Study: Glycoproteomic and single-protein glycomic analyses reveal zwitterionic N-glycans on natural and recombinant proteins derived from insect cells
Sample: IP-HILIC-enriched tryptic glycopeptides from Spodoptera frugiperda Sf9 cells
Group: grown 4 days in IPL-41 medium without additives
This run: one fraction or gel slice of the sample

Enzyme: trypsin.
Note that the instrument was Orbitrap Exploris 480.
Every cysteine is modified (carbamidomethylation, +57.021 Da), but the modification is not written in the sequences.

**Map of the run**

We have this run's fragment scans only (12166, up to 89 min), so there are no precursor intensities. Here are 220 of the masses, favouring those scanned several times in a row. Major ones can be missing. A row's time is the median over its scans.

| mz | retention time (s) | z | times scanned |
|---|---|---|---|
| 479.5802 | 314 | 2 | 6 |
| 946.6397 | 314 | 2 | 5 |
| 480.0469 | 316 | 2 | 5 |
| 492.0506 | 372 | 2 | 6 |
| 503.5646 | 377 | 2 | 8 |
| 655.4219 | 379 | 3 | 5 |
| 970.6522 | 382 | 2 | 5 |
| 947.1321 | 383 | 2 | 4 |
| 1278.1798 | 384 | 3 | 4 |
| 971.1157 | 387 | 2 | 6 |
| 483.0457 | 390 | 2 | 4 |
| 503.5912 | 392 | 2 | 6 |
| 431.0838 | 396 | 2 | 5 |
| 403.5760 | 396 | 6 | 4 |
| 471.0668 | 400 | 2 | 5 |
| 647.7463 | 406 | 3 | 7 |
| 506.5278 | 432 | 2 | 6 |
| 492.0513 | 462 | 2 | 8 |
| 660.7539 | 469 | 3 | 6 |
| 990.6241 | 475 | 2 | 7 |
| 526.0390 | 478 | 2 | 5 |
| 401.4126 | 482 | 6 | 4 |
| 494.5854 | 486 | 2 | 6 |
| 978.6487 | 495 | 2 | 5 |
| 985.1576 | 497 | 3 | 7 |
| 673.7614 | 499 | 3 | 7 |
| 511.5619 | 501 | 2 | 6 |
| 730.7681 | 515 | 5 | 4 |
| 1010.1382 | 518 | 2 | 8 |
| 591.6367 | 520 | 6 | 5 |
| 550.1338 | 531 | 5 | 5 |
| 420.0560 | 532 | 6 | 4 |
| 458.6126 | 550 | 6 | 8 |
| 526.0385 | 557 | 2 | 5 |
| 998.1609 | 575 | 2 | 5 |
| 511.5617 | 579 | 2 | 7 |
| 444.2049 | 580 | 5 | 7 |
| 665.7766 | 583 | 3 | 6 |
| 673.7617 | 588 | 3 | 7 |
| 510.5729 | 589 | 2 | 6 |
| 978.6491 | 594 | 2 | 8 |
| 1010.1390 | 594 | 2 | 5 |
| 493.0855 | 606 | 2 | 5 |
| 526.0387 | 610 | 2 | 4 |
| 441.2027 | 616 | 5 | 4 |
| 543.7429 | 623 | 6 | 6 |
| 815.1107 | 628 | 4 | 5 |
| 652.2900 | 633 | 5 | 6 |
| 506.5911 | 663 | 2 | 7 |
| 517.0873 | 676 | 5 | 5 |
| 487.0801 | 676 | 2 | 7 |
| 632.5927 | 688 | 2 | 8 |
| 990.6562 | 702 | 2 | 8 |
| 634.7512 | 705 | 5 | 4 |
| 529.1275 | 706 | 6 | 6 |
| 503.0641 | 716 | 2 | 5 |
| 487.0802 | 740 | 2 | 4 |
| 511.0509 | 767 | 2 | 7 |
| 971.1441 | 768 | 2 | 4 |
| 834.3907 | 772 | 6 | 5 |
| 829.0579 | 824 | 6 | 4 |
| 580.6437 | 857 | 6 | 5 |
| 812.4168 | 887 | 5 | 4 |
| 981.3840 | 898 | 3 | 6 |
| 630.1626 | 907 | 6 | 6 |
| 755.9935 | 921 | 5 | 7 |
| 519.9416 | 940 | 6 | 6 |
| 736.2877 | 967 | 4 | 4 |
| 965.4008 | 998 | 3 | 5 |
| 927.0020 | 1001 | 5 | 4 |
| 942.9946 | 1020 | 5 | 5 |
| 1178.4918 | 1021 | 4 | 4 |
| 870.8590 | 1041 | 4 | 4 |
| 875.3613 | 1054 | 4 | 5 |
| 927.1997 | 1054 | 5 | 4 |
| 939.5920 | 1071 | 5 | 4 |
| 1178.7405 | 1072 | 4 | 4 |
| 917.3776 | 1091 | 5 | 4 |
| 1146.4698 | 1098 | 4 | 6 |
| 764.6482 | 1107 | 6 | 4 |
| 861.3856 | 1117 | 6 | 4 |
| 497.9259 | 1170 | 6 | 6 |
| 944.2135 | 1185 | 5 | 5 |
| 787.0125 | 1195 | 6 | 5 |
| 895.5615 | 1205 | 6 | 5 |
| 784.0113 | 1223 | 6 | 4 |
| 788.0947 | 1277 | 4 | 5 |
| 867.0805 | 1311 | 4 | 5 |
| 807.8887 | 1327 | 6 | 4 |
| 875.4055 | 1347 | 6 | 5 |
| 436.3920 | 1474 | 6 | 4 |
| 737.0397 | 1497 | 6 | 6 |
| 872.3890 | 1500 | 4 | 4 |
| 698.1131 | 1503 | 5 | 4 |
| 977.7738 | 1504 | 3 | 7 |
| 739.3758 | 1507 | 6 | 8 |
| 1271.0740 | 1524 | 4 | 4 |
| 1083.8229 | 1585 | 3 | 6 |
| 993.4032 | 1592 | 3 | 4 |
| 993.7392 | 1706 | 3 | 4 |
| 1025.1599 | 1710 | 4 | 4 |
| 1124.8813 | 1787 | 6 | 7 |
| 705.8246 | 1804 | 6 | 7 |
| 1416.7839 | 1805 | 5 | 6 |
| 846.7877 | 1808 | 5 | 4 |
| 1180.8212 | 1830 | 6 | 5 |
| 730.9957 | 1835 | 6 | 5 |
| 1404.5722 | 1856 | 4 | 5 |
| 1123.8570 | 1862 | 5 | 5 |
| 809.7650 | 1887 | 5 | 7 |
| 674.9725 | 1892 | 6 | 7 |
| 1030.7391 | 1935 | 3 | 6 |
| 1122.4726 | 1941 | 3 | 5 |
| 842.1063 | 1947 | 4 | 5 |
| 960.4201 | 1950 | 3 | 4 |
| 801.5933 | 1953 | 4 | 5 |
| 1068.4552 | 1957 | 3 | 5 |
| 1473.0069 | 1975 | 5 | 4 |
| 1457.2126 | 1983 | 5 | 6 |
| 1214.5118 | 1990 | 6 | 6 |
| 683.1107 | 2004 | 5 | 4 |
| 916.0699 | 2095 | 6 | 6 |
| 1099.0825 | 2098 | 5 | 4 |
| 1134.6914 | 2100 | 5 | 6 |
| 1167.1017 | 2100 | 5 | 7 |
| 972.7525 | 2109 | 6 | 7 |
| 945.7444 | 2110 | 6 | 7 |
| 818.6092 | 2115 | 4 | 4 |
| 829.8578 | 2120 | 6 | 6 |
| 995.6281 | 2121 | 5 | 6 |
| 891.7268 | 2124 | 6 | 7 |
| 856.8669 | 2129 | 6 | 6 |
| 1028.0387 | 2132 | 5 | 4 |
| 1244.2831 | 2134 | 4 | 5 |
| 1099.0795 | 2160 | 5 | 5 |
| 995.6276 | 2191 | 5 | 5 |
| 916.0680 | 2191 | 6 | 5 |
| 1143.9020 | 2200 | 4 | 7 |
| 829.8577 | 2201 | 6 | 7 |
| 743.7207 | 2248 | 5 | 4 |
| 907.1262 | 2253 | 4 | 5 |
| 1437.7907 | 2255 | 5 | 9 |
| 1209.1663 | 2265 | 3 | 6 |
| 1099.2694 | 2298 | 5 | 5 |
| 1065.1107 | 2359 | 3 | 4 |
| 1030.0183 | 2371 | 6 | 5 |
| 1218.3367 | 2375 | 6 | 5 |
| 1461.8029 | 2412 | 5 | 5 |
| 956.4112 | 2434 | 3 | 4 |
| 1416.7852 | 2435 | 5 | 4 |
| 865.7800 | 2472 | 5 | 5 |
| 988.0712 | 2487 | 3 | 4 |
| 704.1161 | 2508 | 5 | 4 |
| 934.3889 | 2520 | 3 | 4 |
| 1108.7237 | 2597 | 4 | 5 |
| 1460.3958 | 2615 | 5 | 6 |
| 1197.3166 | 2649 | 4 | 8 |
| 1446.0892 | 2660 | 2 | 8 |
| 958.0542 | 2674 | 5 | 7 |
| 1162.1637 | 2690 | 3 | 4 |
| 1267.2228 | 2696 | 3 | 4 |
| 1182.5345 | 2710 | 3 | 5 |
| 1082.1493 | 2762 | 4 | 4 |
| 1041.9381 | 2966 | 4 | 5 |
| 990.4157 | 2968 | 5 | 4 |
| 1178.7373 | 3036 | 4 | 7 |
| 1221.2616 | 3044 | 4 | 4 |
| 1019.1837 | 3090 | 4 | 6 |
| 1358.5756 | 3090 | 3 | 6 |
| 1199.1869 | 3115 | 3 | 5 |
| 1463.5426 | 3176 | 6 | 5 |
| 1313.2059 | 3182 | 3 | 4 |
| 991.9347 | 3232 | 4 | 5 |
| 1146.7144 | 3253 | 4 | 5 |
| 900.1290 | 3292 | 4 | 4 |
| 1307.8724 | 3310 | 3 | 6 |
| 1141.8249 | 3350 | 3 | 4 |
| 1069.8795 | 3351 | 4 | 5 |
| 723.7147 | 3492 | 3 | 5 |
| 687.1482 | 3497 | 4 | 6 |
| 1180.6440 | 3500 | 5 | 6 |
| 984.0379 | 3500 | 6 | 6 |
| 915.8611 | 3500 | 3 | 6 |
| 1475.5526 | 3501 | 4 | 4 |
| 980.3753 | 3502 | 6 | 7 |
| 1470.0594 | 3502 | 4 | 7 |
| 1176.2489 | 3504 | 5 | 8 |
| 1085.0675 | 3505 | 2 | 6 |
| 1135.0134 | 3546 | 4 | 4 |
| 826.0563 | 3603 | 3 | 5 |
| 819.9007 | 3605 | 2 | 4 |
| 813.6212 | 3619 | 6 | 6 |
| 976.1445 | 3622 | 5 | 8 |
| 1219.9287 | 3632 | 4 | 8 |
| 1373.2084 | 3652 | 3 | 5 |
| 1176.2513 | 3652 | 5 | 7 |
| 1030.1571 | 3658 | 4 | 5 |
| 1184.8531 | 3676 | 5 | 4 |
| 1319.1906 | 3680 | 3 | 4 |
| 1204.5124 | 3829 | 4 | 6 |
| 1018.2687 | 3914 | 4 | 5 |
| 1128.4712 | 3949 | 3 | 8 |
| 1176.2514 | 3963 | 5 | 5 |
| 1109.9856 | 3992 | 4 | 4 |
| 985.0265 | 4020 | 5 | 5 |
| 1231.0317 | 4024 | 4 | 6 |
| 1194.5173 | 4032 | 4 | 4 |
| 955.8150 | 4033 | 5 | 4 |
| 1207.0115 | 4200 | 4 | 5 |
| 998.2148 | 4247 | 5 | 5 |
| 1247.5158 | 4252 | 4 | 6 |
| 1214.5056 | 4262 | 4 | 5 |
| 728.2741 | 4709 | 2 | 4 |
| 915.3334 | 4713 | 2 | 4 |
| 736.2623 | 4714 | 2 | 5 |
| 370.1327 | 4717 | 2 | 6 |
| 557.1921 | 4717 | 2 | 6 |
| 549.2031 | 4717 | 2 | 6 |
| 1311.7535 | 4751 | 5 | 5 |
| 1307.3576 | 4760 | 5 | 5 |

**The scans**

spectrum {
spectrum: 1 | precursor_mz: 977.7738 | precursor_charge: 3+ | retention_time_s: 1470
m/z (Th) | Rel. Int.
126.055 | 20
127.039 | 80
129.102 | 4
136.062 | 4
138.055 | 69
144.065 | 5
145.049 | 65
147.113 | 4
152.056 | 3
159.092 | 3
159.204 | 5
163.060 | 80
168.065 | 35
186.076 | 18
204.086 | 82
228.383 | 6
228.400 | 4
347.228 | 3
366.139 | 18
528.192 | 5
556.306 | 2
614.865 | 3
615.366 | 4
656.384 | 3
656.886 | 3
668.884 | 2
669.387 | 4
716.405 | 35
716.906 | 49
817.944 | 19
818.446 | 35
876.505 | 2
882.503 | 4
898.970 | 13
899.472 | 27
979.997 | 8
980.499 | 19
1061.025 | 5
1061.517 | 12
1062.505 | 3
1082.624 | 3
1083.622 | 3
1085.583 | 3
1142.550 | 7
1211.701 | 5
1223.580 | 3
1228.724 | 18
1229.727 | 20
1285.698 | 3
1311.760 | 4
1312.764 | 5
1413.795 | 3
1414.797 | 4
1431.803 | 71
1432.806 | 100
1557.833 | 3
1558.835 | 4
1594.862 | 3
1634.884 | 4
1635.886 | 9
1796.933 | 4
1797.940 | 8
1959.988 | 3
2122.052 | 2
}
What each peak is:
147.113  y1
347.228  y3
556.306  b6
669.387  b7
882.503  b9
1082.624  b11
129.102  y1-H2O
138.055  ox HexNAc fragment
144.065  ox HexNAc fragment
168.065  ox HexNAc-2H2O
186.076  ox HexNAc-H2O
204.086  ox HexNAc
366.139  ox HexHexNAc
528.192  ox Hex2HexNAc
614.865  Y0++
716.405  Y1++
817.944  Y2++
898.970  Y3++
979.997  Y4++
1061.025  Y5++
1228.724  Y0
1431.803  Y1
1634.884  Y2
1796.933  Y3
615.366  Y0++ M+1
716.906  Y1++ M+1
818.446  Y2++ M+1
899.472  Y3++ M+1
1083.622  b11 M+1
1229.727  Y0 M+1
1432.806  Y1 M+1
Rank 1: LGAEGKLN(+1702.58)VTVK (0.90)

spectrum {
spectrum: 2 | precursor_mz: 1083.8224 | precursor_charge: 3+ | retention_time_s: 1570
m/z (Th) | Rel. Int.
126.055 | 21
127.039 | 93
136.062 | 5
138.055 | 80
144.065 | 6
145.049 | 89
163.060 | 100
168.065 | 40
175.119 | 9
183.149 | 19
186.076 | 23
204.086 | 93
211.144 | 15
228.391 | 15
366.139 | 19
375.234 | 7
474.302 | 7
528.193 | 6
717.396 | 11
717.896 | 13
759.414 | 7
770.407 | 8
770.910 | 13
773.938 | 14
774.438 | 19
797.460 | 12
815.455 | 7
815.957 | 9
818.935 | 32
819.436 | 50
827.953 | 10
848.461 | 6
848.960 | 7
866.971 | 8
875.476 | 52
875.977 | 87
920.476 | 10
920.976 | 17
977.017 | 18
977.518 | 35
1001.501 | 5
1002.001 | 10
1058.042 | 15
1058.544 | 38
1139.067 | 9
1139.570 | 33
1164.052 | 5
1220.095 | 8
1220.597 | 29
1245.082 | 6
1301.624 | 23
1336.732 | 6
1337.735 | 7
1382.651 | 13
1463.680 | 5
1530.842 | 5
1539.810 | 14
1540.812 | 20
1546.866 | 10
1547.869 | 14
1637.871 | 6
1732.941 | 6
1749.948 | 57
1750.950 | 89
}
What each peak is:
175.119  y1
375.234  y3
474.302  y4
797.460  y7
1336.732  y12
717.396  y13++
211.144  b2
819.436  b8-H2O
183.149  a2
138.055  ox HexNAc fragment
144.065  ox HexNAc fragment
168.065  ox HexNAc-2H2O
186.076  ox HexNAc-H2O
204.086  ox HexNAc
366.139  ox HexHexNAc
528.193  ox Hex2HexNAc
773.938  Y0++
875.476  Y1++
977.017  Y2++
1058.042  Y3++
1139.067  Y4++
1220.095  Y5++
1546.866  Y0
1749.948  Y1
717.896  y13++ M+1
774.438  Y0++ M+1
875.977  Y1++ M+1
977.518  Y2++ M+1
1337.735  y12 M+1
1547.869  Y0 M+1
1750.950  Y1 M+1
Rank 1: IPPQTN(+1702.58)VSHVVTVR (0.90)

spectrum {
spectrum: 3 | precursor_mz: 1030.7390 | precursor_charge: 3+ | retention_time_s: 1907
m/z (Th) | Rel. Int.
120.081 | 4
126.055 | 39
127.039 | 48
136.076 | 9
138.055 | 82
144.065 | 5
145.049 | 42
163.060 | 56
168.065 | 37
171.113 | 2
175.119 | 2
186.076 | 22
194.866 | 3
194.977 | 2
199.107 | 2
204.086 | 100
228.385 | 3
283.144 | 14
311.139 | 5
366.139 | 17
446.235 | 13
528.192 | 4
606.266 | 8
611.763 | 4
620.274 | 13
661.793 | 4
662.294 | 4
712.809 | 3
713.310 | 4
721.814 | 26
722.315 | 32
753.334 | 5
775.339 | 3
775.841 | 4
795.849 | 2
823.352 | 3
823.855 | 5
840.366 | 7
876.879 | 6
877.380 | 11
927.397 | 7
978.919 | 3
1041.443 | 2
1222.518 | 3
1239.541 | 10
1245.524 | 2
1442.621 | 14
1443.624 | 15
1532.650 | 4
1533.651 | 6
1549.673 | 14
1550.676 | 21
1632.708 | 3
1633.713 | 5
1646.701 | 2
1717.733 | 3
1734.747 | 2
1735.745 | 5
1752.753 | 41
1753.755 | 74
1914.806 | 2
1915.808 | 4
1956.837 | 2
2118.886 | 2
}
What each peak is:
175.119  y1
446.235  y4
606.266  y5
753.334  y6
840.366  y7
927.397  y8
1041.443  y9
1239.541  y11
620.274  y11++
311.139  b2
1222.518  y11-NH3
611.763  y11-NH3++
283.144  a2
138.055  ox HexNAc fragment
144.065  ox HexNAc fragment
168.065  ox HexNAc-2H2O
186.076  ox HexNAc-H2O
204.086  ox HexNAc
366.139  ox HexHexNAc
528.192  ox Hex2HexNAc
775.339  Y0++
876.879  Y1++
1549.673  Y0
1752.753  Y1
171.113  internal-PT-CO
199.107  internal-PT
120.081  imm F
136.076  imm Y
775.841  Y0++ M+1
877.380  Y1++ M+1
1550.676  Y0 M+1
1753.755  Y1 M+1
Rank 1: YFPTN(+1540.53)SSFCPSSR (0.90)

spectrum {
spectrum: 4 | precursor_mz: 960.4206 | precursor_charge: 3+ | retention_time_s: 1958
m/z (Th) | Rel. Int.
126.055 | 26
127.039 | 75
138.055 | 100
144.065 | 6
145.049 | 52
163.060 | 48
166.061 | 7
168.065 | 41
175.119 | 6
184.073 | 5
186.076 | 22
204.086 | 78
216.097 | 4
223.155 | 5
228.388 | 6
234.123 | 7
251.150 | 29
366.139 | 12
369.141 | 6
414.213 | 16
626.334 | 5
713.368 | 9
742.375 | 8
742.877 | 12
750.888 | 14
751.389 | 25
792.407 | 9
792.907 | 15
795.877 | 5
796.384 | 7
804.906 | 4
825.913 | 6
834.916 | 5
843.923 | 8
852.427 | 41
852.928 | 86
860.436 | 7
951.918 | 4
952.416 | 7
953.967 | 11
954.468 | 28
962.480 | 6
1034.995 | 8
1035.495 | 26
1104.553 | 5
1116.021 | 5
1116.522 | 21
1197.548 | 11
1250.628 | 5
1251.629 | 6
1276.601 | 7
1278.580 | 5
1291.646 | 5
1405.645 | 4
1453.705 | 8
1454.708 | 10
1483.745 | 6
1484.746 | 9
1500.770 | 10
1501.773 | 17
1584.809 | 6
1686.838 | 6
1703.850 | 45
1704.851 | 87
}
What each peak is:
175.119  y1
626.334  y5
713.368  y6
860.436  y7
1250.628  y10
251.150  b2
414.213  b3
223.155  a2
138.055  ox HexNAc fragment
144.065  ox HexNAc fragment
168.065  ox HexNAc-2H2O
186.076  ox HexNAc-H2O
204.086  ox HexNAc
366.139  ox HexHexNAc
750.888  Y0++
852.427  Y1++
953.967  Y2++
1034.995  Y3++
1116.021  Y4++
1500.770  Y0
1703.850  Y1
751.389  Y0++ M+1
1251.629  y10 M+1
1501.773  Y0 M+1
1704.851  Y1 M+1
Rank 1: LHYLN(+1378.48)FSHNSIR (0.90)

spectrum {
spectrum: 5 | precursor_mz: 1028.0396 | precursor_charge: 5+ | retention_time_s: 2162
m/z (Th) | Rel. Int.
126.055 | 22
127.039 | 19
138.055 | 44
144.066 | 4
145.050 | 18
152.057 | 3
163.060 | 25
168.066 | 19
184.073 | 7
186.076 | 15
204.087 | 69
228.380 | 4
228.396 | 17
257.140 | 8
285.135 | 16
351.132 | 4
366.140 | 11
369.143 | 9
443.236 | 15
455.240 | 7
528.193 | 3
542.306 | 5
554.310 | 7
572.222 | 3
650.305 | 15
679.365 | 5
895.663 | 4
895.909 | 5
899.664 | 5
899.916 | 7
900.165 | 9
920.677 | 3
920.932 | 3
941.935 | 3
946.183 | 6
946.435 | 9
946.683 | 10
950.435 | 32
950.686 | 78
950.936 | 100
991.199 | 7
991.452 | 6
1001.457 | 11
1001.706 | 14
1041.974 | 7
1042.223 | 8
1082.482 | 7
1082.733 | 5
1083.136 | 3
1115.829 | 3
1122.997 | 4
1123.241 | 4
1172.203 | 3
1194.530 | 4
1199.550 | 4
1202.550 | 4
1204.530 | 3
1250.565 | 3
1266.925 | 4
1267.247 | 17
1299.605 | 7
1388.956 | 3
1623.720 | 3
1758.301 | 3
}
What each peak is:
443.236  y4
542.306  y5
679.365  y6
1202.550  y10
1299.605  y11
650.305  y11++
285.135  b2
455.240  b4
554.310  b5
946.435  b18++
257.140  a2
138.055  ox HexNAc fragment
144.066  ox HexNAc fragment
168.066  ox HexNAc-2H2O
186.076  ox HexNAc-H2O
204.087  ox HexNAc
366.140  ox HexHexNAc
528.193  ox Hex2HexNAc
899.664  Y0++++
950.435  Y1++++
899.916  Y0++++ M+1
900.165  Y0++++ M+2
950.686  Y1++++ M+1
950.936  Y1++++ M+2
Rank 1: HFGLVSGGSYN(+1540.53)SSQGCRPYEIPPCEHHVPGNR (0.90)

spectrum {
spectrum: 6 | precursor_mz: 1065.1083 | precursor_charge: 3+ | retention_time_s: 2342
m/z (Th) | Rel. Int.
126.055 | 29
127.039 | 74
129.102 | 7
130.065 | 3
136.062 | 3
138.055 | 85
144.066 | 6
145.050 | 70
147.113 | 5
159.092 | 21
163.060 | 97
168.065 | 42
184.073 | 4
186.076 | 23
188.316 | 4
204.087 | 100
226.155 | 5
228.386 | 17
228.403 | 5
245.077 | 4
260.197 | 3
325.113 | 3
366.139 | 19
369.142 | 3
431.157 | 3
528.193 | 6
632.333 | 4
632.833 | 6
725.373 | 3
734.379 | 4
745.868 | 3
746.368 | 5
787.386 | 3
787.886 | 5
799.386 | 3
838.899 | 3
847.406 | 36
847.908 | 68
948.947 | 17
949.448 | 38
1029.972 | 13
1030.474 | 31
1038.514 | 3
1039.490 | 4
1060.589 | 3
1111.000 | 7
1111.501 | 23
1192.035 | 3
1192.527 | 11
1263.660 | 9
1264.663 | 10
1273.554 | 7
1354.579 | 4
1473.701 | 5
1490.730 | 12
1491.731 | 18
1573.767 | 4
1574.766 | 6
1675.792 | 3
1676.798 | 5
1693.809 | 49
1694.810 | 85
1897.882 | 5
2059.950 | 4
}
What each peak is:
147.113  y1
260.197  y2
734.379  y6
1060.589  y9
245.077  b2
431.157  b3
129.102  y1-H2O
138.055  ox HexNAc fragment
144.066  ox HexNAc fragment
168.065  ox HexNAc-2H2O
186.076  ox HexNAc-H2O
204.087  ox HexNAc
366.139  ox HexHexNAc
528.193  ox Hex2HexNAc
745.868  Y0++
847.406  Y1++
948.947  Y2++
1029.972  Y3++
1111.000  Y4++
1192.035  Y5++
1490.730  Y0
1693.809  Y1
159.092  imm W
746.368  Y0++ M+1
847.908  Y1++ M+1
1491.731  Y0 M+1
1694.810  Y1 M+1
Rank 1: DEWPKTN(+1702.58)SSWLK (0.90)

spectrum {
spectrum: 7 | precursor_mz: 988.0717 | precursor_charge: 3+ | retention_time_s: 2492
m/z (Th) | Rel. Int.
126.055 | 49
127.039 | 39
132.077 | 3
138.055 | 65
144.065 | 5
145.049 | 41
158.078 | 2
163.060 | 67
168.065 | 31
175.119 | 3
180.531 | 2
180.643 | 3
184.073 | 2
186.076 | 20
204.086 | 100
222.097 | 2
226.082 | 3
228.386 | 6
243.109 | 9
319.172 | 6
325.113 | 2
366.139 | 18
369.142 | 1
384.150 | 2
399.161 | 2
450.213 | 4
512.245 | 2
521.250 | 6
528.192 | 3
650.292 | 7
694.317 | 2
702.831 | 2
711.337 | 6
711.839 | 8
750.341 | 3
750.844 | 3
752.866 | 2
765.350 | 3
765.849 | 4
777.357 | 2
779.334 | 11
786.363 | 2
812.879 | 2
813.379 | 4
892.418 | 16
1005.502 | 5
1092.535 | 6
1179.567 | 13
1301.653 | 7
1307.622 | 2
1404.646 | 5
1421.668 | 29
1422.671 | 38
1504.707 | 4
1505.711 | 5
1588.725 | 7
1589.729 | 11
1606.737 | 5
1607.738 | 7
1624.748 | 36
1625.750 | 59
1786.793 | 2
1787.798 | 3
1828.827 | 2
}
What each peak is:
175.119  y1
319.172  y3
450.213  y4
521.250  y5
650.292  y6
779.334  y7
892.418  y8
1005.502  y9
1092.535  y10
1179.567  y11
1307.622  y12
243.109  b2
226.082  b2-NH3
399.161  b4-H2O
512.245  b5-H2O
138.055  ox HexNAc fragment
144.065  ox HexNAc fragment
168.065  ox HexNAc-2H2O
186.076  ox HexNAc-H2O
204.086  ox HexNAc
366.139  ox HexHexNAc
528.192  ox Hex2HexNAc
711.337  Y0++
812.879  Y1++
1421.668  Y0
1624.748  Y1
711.839  Y0++ M+1
813.379  Y1++ M+1
1422.671  Y0 M+1
1625.750  Y1 M+1
Rank 1: N(+1540.53)QSSILEEAMGSR (0.90)

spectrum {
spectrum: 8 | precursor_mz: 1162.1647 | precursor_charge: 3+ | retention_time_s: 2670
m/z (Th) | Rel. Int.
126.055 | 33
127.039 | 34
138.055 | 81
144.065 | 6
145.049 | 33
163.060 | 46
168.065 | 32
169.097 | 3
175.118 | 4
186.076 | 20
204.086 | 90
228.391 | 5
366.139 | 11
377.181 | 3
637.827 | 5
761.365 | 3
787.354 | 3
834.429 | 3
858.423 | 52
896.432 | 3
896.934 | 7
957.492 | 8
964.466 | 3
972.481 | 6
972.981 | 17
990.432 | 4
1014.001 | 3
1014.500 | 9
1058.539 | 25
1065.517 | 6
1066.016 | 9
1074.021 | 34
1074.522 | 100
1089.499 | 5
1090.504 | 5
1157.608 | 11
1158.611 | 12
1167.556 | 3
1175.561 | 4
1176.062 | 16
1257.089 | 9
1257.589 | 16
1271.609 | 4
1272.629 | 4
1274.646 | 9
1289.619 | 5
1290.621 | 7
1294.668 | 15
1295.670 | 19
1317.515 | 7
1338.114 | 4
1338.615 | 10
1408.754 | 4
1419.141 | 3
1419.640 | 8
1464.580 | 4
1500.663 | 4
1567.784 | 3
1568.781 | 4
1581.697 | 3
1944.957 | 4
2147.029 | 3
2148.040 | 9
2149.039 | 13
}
What each peak is:
175.118  y1
761.365  y7
858.423  y8
957.492  y9
1058.539  y10
1157.608  y11
1294.668  y12
1567.784  y14
377.181  b3
787.354  b6
138.055  ox HexNAc fragment
144.065  ox HexNAc fragment
168.065  ox HexNAc-2H2O
186.076  ox HexNAc-H2O
204.086  ox HexNAc
366.139  ox HexHexNAc
972.481  Y0++
1074.021  Y1++
1175.561  Y2++
2147.029  Y1
1158.611  y11 M+1
1295.670  y12 M+1
1568.781  y14 M+1
Rank 1: YN(+1540.53)VCIHVTVPGAAVQCR (0.90)

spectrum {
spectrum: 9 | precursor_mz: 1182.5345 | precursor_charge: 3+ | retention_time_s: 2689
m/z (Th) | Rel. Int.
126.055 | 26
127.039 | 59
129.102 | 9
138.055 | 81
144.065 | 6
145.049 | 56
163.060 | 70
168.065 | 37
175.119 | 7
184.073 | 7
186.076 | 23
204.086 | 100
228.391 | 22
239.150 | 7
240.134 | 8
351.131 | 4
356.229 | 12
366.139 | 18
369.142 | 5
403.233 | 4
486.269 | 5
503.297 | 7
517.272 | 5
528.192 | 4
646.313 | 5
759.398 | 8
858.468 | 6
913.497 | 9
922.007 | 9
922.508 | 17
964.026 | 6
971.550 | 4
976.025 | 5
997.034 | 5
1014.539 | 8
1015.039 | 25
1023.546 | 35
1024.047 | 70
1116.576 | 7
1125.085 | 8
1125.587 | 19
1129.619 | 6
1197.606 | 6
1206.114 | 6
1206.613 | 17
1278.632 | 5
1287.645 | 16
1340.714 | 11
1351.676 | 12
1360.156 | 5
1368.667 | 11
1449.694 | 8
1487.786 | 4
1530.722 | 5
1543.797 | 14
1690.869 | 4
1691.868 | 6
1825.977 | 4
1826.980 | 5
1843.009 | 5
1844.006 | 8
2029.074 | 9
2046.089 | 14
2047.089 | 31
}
What each peak is:
175.119  y1
403.233  y3
517.272  y4
646.313  y5
759.398  y6
858.468  y7
971.550  y8
1129.619  y10
1340.714  y12
1487.786  y13
356.229  b3
503.297  b4
239.150  b2-H2O
240.134  b2-NH3
486.269  b4-NH3
138.055  ox HexNAc fragment
144.065  ox HexNAc fragment
168.065  ox HexNAc-2H2O
186.076  ox HexNAc-H2O
204.086  ox HexNAc
366.139  ox HexHexNAc
528.192  ox Hex2HexNAc
922.007  Y0++
1023.546  Y1++
1125.085  Y2++
1206.114  Y3++
1843.009  Y0
2046.089  Y1
922.508  Y0++ M+1
1024.047  Y1++ M+1
1125.587  Y2++ M+1
1844.006  Y0 M+1
2047.089  Y1 M+1
Rank 1: QKVFPN(+1702.58)GTLVIENVER (0.90)

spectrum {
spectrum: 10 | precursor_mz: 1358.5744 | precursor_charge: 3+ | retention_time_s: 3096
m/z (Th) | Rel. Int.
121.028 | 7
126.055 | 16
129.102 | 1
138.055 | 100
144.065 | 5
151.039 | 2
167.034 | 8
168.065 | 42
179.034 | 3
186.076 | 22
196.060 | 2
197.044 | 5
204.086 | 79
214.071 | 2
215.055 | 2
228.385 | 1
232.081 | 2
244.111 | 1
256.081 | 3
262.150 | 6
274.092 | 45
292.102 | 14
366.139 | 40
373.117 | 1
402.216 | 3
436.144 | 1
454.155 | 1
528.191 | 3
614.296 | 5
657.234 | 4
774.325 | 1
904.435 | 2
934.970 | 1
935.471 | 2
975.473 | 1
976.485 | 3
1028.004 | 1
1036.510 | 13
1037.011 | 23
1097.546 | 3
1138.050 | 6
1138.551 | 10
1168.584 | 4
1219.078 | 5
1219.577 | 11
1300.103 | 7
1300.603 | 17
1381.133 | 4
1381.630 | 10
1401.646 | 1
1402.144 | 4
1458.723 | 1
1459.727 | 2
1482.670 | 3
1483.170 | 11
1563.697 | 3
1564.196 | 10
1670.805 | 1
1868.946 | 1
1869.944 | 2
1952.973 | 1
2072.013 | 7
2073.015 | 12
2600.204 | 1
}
What each peak is:
262.150  y2
402.216  b3
614.296  b5
774.325  b6
1097.546  b9
1168.584  b10
138.055  ox HexNAc fragment
144.065  ox HexNAc fragment
168.065  ox HexNAc-2H2O
186.076  ox HexNAc-H2O
204.086  ox HexNAc
274.092  ox NeuAc-H2O
292.102  ox NeuAc
366.139  ox HexHexNAc
528.191  ox Hex2HexNAc
657.234  ox HexHexNAcNeuAc
934.970  Y0++
1036.510  Y1++
1138.050  Y2++
1219.078  Y3++
1300.103  Y4++
1381.133  Y5++
1868.946  Y0
2072.013  Y1
373.117  internal-CPD
935.471  Y0++ M+1
1037.011  Y1++ M+1
1138.551  Y2++ M+1
1219.577  Y3++ M+1
1300.603  Y4++ M+1
1381.630  Y5++ M+1
1869.944  Y0 M+1
2073.015  Y1 M+1
Rank 1: KLCPDCPLLAPLN(+2204.77)DSR (0.90)

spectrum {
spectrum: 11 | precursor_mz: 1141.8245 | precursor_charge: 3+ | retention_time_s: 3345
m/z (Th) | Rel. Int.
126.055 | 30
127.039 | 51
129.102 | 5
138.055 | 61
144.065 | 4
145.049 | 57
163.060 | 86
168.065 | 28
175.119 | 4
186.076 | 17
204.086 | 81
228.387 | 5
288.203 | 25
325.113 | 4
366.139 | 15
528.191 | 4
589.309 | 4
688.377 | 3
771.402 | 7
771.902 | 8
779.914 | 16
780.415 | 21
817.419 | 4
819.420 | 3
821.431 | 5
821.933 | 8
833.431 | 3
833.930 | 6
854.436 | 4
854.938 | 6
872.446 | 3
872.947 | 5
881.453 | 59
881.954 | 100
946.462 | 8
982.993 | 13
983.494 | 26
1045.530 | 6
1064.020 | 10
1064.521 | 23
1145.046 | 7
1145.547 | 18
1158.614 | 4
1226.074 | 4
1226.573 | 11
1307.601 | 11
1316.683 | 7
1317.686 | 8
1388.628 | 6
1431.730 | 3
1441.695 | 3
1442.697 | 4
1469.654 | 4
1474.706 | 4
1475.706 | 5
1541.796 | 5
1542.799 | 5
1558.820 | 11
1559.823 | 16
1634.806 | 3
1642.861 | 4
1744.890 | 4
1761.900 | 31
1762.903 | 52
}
What each peak is:
175.119  y1
288.203  y2
589.309  y4
688.377  y5
817.419  y6
946.462  y7
1045.530  y8
1158.614  y9
1316.683  y11
138.055  ox HexNAc fragment
144.065  ox HexNAc fragment
168.065  ox HexNAc-2H2O
186.076  ox HexNAc-H2O
204.086  ox HexNAc
366.139  ox HexHexNAc
528.191  ox Hex2HexNAc
779.914  Y0++
881.453  Y1++
982.993  Y2++
1064.020  Y3++
1145.046  Y4++
1226.074  Y5++
1558.820  Y0
1761.900  Y1
780.415  Y0++ M+1
881.954  Y1++ M+1
983.494  Y2++ M+1
1064.521  Y3++ M+1
1145.547  Y4++ M+1
1317.686  y11 M+1
1559.823  Y0 M+1
1762.903  Y1 M+1
Rank 1: KN(+1864.63)GTLVEEVWDLR (0.90)

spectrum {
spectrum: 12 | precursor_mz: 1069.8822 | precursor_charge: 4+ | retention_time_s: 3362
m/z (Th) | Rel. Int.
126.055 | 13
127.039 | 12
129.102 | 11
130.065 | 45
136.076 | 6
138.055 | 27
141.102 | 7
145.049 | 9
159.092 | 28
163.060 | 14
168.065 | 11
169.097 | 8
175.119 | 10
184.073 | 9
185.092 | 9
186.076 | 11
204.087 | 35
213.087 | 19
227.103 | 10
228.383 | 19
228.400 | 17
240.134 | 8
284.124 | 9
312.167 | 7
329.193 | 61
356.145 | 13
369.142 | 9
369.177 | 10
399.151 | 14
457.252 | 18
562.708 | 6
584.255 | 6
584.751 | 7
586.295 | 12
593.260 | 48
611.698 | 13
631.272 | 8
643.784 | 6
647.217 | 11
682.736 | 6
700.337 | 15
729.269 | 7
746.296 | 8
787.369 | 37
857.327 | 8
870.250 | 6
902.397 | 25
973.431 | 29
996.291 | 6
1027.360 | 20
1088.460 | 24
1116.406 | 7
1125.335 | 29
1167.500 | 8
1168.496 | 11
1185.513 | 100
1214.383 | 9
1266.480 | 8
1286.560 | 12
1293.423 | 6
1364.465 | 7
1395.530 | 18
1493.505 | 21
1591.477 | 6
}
What each peak is:
175.119  y1
329.193  y3
457.252  y4
586.295  y5
700.337  y6
787.369  y7
902.397  y8
973.431  y9
1088.460  y10
1185.513  y11
593.260  y11++
1286.560  y12
643.784  y12++
870.250  b7
1591.477  b14
312.167  y3-NH3
1167.500  y11-H2O
1168.496  y11-NH3
584.255  y11-H2O++
584.751  y11-NH3++
996.291  b9-H3PO4
1125.335  b10-H3PO4
611.698  b11-H3PO4++
1293.423  b12-H3PO4
647.217  b12-H3PO4++
1364.465  b13-H3PO4
682.736  b13-H3PO4++
1493.505  b14-H3PO4
141.102  internal-PA-CO
169.097  internal-PA
185.092  internal-PD-CO
213.087  internal-PD
227.103  internal-EP
240.134  internal-PAA
284.124  internal-PDA
356.145  internal-EPE
369.177  internal-EPAA
399.151  internal-PDAD
631.272  internal-PEEFQ
746.296  internal-PEEFQD
159.092  imm W
Rank 1: KNDDDS(+79.97)DGS(+79.97)EPAAEPEEFQDS(+79.97)GEDWTPDADSNEQPGR (0.85)

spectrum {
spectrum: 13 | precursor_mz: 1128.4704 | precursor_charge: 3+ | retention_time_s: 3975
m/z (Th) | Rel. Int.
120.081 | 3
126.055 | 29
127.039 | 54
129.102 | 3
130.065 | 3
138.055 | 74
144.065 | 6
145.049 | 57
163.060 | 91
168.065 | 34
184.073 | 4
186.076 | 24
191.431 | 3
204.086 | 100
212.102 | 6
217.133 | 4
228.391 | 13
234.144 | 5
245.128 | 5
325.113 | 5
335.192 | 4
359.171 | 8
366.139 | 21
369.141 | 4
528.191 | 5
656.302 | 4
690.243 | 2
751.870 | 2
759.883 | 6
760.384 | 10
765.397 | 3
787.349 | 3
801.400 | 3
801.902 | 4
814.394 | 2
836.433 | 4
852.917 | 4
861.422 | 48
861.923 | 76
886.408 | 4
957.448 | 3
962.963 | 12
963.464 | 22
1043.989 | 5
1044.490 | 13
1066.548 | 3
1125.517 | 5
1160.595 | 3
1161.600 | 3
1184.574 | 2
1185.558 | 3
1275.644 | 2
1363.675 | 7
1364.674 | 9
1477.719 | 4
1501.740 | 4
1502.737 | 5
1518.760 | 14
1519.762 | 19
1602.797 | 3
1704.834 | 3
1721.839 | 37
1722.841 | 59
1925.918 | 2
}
What each peak is:
234.144  y2
335.192  y3
1160.595  y11
245.128  b2
359.171  b3
656.302  b6
787.349  b7
886.408  b8
957.448  b9
1184.574  b11
129.102  y1-H2O
217.133  a2
138.055  ox HexNAc fragment
144.065  ox HexNAc fragment
168.065  ox HexNAc-2H2O
186.076  ox HexNAc-H2O
204.086  ox HexNAc
366.139  ox HexHexNAc
528.191  ox Hex2HexNAc
759.883  Y0++
861.422  Y1++
962.963  Y2++
1043.989  Y3++
1518.760  Y0
1721.839  Y1
212.102  internal-PN
120.081  imm F
760.384  Y0++ M+1
861.923  Y1++ M+1
963.464  Y2++ M+1
1044.490  Y3++ M+1
1161.600  y11 M+1
1519.762  Y0 M+1
1722.841  Y1 M+1
Rank 1: FPNPAEMVAN(+1864.63)LTSK (0.90)

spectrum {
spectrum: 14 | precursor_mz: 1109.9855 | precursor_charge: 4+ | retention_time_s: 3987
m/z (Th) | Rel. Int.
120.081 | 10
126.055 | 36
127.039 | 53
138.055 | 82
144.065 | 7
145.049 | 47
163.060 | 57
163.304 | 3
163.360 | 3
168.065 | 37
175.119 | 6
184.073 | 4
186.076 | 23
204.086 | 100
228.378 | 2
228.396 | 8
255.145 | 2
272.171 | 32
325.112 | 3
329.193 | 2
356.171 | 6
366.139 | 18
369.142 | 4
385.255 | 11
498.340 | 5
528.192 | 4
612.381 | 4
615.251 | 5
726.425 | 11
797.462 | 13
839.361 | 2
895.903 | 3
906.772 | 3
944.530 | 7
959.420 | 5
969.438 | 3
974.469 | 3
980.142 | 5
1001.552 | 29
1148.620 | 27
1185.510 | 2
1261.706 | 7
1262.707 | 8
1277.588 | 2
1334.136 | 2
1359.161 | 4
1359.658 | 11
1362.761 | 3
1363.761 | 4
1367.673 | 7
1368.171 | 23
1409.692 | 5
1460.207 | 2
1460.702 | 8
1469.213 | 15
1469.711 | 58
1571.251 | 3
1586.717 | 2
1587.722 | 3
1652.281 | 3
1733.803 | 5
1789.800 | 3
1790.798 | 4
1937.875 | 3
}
What each peak is:
175.119  y1
272.171  y2
385.255  y3
498.340  y4
612.381  y5
726.425  y6
797.462  y7
944.530  y8
1001.552  y9
1148.620  y10
1261.706  y11
1362.761  y12
356.171  b3
615.251  b6
959.420  b9
1586.717  b15
1790.798  b17
895.903  b17++
1937.875  b18
969.438  b18++
255.145  y2-NH3
138.055  ox HexNAc fragment
144.065  ox HexNAc fragment
168.065  ox HexNAc-2H2O
186.076  ox HexNAc-H2O
204.086  ox HexNAc
366.139  ox HexHexNAc
528.192  ox Hex2HexNAc
1367.673  Y0++
1469.213  Y1++
120.081  imm F
1262.707  y11 M+1
1363.761  y12 M+1
1587.722  b15 M+1
Rank 1: FAHGSDKTDANN(+1702.58)NTLFGFANNLLPR (0.90)

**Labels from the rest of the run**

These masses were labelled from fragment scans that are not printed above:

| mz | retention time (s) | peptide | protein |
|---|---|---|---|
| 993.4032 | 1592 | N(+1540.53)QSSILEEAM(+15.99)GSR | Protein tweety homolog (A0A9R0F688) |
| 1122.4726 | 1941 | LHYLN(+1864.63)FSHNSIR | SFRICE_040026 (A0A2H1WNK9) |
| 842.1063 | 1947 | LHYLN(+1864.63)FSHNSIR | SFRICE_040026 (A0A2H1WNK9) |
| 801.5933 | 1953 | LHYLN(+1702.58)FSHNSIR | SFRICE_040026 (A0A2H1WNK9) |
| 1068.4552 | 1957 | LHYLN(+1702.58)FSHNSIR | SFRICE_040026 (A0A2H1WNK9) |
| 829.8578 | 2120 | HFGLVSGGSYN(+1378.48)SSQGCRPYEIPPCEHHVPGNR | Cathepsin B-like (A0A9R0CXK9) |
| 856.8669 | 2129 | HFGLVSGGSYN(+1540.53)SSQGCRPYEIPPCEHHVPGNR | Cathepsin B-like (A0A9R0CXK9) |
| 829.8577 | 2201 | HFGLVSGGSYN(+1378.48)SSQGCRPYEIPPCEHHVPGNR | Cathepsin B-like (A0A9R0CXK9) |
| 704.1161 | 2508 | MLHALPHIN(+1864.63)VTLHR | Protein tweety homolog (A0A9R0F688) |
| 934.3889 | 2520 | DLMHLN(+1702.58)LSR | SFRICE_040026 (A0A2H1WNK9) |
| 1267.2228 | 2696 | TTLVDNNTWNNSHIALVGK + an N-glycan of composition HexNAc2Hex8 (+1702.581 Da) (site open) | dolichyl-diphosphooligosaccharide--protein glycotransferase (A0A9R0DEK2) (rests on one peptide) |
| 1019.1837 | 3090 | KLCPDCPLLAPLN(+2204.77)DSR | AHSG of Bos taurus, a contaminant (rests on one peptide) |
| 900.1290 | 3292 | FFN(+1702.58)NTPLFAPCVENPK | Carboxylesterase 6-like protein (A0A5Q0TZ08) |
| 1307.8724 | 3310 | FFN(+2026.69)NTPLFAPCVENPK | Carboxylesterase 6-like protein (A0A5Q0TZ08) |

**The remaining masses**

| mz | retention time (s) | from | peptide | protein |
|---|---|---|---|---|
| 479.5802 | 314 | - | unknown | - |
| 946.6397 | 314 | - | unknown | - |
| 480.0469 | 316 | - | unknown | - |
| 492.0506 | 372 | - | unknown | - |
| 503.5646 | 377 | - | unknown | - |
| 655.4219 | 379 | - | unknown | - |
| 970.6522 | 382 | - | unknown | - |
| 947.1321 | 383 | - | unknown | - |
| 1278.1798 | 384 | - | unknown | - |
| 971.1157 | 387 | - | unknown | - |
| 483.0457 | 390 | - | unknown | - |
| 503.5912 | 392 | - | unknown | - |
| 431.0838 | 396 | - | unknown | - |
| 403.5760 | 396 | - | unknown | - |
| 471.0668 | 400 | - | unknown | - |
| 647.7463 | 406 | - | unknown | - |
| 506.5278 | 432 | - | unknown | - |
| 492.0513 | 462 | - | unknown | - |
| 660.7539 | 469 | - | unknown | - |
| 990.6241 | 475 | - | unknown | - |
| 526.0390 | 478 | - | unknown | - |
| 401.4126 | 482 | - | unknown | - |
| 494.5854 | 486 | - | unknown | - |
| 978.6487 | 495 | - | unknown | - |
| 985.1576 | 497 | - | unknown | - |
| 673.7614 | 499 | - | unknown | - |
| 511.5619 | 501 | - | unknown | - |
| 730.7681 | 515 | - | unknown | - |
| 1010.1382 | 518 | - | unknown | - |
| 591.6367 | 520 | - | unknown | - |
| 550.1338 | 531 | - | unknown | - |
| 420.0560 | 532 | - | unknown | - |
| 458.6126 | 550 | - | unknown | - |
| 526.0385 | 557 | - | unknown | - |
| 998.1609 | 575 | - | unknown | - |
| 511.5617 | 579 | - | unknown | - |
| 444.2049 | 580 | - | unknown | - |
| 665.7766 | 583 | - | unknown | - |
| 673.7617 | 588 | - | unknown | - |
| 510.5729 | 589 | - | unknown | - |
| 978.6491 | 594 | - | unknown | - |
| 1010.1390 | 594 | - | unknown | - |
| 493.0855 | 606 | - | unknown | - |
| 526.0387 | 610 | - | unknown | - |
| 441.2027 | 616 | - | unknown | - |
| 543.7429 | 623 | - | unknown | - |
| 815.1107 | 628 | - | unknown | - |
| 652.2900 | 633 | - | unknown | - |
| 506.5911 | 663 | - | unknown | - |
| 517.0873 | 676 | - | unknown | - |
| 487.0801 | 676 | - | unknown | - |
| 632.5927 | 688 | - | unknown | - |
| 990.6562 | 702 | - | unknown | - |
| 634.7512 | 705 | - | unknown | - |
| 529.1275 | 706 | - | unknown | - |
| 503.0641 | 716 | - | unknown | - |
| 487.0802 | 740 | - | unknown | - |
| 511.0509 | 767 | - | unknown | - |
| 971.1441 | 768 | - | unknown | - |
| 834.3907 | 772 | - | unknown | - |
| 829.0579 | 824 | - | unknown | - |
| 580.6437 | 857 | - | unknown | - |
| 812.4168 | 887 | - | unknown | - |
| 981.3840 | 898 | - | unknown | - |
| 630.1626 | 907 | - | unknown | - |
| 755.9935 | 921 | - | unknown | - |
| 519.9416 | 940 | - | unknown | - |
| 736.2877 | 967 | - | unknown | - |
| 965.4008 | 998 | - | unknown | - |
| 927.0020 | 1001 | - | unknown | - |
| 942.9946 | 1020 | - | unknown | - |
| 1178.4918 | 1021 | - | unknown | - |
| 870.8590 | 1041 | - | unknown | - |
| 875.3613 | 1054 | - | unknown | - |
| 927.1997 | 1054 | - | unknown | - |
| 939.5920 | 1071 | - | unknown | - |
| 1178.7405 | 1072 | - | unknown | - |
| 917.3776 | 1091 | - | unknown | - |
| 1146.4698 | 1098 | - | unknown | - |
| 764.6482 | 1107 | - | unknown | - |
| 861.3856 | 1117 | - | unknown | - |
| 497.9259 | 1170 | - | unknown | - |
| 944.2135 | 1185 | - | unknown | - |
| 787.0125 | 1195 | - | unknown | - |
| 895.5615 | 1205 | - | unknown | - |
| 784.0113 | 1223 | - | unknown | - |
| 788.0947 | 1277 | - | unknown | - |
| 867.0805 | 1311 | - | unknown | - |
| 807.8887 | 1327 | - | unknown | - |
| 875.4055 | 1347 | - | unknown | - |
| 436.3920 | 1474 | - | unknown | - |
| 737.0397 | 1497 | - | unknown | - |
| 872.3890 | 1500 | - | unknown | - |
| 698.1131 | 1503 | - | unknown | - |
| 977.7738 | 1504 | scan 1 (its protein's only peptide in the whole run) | LGAEGKLN(+1702.58)VTVK | Fasciclin-3 isoform X1 (A0A9R0E2R3) (rests on one peptide) |
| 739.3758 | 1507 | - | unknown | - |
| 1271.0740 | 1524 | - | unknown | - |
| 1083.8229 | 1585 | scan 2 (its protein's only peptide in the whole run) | IPPQTN(+1702.58)VSHVVTVR | Translocon-associated protein subunit beta (A0A2H1VMR9) (rests on one peptide) |
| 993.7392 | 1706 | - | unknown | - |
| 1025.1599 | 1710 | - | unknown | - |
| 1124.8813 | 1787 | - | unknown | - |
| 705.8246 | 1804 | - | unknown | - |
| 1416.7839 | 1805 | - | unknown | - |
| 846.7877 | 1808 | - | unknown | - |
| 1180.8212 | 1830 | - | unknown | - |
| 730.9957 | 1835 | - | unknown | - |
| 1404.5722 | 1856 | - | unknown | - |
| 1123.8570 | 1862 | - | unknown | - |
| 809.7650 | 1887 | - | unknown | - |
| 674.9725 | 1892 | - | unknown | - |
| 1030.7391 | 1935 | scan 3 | YFPTN(+1540.53)SSFCPSSR | NPC intracellular cholesterol transporter 1 isoform X1 (A0A9R0DMH8) |
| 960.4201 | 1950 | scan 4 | LHYLN(+1378.48)FSHNSIR | SFRICE_040026 (A0A2H1WNK9) |
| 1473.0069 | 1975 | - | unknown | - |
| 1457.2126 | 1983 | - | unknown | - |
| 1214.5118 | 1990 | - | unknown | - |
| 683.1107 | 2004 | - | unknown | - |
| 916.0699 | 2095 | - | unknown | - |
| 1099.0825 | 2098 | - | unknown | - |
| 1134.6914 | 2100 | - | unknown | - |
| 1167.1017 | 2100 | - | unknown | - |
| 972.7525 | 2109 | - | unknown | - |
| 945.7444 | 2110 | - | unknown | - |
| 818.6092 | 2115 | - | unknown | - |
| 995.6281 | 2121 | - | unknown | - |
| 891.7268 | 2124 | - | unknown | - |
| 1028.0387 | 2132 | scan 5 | HFGLVSGGSYN(+1540.53)SSQGCRPYEIPPCEHHVPGNR | Cathepsin B-like (A0A9R0CXK9) |
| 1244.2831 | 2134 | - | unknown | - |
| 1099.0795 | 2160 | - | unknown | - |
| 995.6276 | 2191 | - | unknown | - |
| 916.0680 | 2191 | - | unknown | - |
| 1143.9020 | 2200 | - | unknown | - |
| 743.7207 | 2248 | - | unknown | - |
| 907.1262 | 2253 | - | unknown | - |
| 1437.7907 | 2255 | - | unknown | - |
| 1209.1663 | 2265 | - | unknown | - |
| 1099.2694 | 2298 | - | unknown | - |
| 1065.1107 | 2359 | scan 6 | DEWPKTN(+1702.58)SSWLK | beta-glucosidase (A0A2H1WB70) |
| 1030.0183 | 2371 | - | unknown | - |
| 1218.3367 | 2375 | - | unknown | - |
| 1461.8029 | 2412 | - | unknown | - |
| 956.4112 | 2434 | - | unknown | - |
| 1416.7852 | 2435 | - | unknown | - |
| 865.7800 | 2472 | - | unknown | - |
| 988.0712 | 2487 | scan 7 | N(+1540.53)QSSILEEAMGSR | Protein tweety homolog (A0A9R0F688) |
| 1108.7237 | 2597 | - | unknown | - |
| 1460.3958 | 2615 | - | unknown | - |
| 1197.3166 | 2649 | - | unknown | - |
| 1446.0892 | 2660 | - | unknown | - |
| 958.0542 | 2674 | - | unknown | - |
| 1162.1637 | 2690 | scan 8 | YN(+1540.53)VCIHVTVPGAAVQCR | Sortilin-related receptor (A0A9R0D2J0) |
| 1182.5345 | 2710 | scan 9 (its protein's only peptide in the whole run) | QKVFPN(+1702.58)GTLVIENVER | Cell adhesion molecule Dscam2 isoform X1 (A0A9R0EA21) (rests on one peptide) |
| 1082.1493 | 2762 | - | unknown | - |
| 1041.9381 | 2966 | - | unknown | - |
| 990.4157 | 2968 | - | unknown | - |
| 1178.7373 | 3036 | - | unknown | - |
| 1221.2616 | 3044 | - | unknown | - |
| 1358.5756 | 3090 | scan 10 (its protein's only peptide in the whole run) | KLCPDCPLLAPLN(+2204.77)DSR | AHSG of Bos taurus, a contaminant (rests on one peptide) |
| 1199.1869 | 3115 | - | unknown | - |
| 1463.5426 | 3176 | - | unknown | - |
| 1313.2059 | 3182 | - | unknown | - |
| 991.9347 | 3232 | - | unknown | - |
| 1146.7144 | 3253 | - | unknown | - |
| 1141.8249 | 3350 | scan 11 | KN(+1864.63)GTLVEEVWDLR | Basigin (A0A9R0CZL7) |
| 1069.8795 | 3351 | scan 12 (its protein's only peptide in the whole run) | KNDDDS(+79.97)DGS(+79.97)EPAAEPEEFQDS(+79.97)GEDWTPDADSNEQPGR | E3 ubiquitin-protein ligase (A0A2H1VSI0) (rests on one peptide) |
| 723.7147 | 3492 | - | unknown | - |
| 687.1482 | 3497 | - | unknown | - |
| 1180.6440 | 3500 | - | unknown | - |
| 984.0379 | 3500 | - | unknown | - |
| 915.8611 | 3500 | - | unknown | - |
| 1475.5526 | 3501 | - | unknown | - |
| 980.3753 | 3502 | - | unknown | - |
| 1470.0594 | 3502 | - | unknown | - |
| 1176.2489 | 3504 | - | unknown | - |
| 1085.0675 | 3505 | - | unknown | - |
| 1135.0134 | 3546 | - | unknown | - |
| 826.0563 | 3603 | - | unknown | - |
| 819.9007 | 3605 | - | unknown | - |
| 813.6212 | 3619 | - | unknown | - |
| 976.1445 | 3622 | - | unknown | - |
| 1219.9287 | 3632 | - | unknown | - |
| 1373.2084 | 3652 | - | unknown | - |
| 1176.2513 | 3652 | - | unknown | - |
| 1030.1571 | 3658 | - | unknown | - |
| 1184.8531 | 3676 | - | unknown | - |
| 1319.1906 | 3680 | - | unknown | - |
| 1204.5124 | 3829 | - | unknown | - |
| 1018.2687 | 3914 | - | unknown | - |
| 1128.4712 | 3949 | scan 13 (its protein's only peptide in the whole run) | FPNPAEMVAN(+1864.63)LTSK | Glucosidase II subunit alpha (L8B8V1) (rests on one peptide) |
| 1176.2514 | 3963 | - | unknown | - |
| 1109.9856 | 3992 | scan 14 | FAHGSDKTDANN(+1702.58)NTLFGFANNLLPR | Liver carboxylesterase 1F isoform X1 (A0A9R0D602) |
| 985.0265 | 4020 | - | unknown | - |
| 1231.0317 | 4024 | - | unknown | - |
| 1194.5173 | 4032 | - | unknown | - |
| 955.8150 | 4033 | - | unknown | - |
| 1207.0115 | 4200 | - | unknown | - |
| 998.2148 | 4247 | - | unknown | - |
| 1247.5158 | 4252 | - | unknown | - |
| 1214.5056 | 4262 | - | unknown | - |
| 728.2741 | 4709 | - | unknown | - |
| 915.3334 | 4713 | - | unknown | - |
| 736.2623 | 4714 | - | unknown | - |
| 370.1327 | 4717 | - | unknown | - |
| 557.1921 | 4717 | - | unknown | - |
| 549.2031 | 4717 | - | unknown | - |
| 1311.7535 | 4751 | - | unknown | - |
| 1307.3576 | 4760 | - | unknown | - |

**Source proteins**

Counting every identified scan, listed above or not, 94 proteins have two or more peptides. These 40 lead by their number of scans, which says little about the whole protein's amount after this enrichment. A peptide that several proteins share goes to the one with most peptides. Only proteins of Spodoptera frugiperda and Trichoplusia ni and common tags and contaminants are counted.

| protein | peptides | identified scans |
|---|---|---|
| SFRICE_040026 (SFRICE_040026, A0A2H1WNK9) | 11 | 120 |
| Lysosome-associated membrane glycoprotein 5 (LOC118273223, A0A9R0DA81) | 6 | 68 |
| Carboxypeptidase (LOC118274807, A0A9R0DCT5) | 4 | 59 |
| Protein tweety homolog (LOC118264131, A0A9R0F688) | 3 | 55 |
| Cathepsin B-like (LOC118264335, A0A9R0CXK9) | 2 | 51 |
| Carboxylesterase 6-like protein (A0A5Q0TZ08) | 2 | 46 |
| Hrp65 protein (LOC118265462, A0A9R0CYV3) | 4 | 45 |
| Regulator of chromosome condensation isoform X1 (LOC118276655, A0A9R0DF94) | 5 | 43 |
| Eukaryotic translation initiation factor 5 (LOC118267830, A0A9R0DP28) | 2 | 34 |
| NPC intracellular cholesterol transporter 1 isoform X1 (LOC118272229, A0A9R0DMH8) | 7 | 29 |
| Laminin subunit alpha isoform X1 (LOC118263853, A0A9R0F4E5) | 14 | 27 |
| protein-tyrosine-phosphatase (LOC118280661, A0A9R0DZH3) | 8 | 25 |
| Cytokine receptor (LOC118281769, A0A9R0ETD7) | 6 | 25 |
| alpha-glucosidase (LOC118275538, A0A9R0EUG7) | 6 | 24 |
| Basigin (LOC118265889, A0A9R0CZL7) | 5 | 22 |
| Protein piccolo isoform X1 (LOC118276143, A0A9R0ECE3) | 2 | 22 |
| Tyrosine-protein kinase receptor (LOC118270523, A0A9R0DWM3) | 7 | 21 |
| Laminin subunit gamma-1 (LOC118261874, A0A9R0CTG2) | 6 | 21 |
| Protein bark beetle isoform X1 (LOC118265475, A0A9R0EH76) | 7 | 20 |
| SFRICE_023375 (SFRICE_023375, A0A2H1V761) | 2 | 20 |
| SFRICE_002000 (SFRICE_002000, A0A2H1W2A2) | 2 | 20 |
| Dihydrolipoyllysine-residue succinyltransferase component of 2-oxoglutarate dehydrogenase complex, mitochondrial (LOC113492358, A0A7E5VBH2, Trichoplusia ni) | 2 | 20 |
| receptor protein-tyrosine kinase (LOC118263406, A0A9R0EAV7) | 8 | 19 |
| Adenosine deaminase (SFRICE_006874, A0A2H1VBV3) | 4 | 18 |
| Sortilin-related receptor (LOC118267786, A0A9R0D2J0) | 7 | 17 |
| Integrin alpha-PS1 isoform X1 (LOC118268865, A0A9R0D4A8) | 5 | 17 |
| SID1 transmembrane family member 1 (LOC118280242, A0A9R0F0H4) | 3 | 17 |
| Protein scabrous (LOC118265668, A0A9R0CZ95) | 7 | 16 |
| 27 kDa hemolymph protein isoform X1 (LOC118281180, A0A9R0ESY5) | 2 | 16 |
| Hemolin (LOC118275461, A0A9R0EXC1) | 5 | 13 |
| La-related protein 1 isoform X1 (LOC118281112, A0A9R0E1W7) | 3 | 13 |
| Nucleolar protein dao-5 isoform X1 (LOC118281650, A0A9R0DKC0) | 2 | 13 |
| Neurogenic locus Notch protein isoform X1 (LOC118262320, A0A9R0DVQ9) | 5 | 12 |
| SFRICE_024302 (SFRICE_024302, A0A2H1WP45) | 5 | 12 |
| Heparanase (LOC118262660, A0A2H1VBP0) | 4 | 12 |
| Protein croquemort isoform X1 (LOC118265053, A0A9R0E976) | 3 | 12 |
| MOXD1 homolog 1 (LOC118271857, A0A9R0DLZ4) | 2 | 12 |
| SFRICE_000926 (SFRICE_000926, A0A2H1W1S7) | 2 | 12 |
| SFRICE_025575 (LOC118271846, A0A2H1X1S4) | 2 | 12 |
| Uncharacterized protein LOC118269000 isoform X4 (LOC118269000, A0A9R0EK25) | 4 | 11 |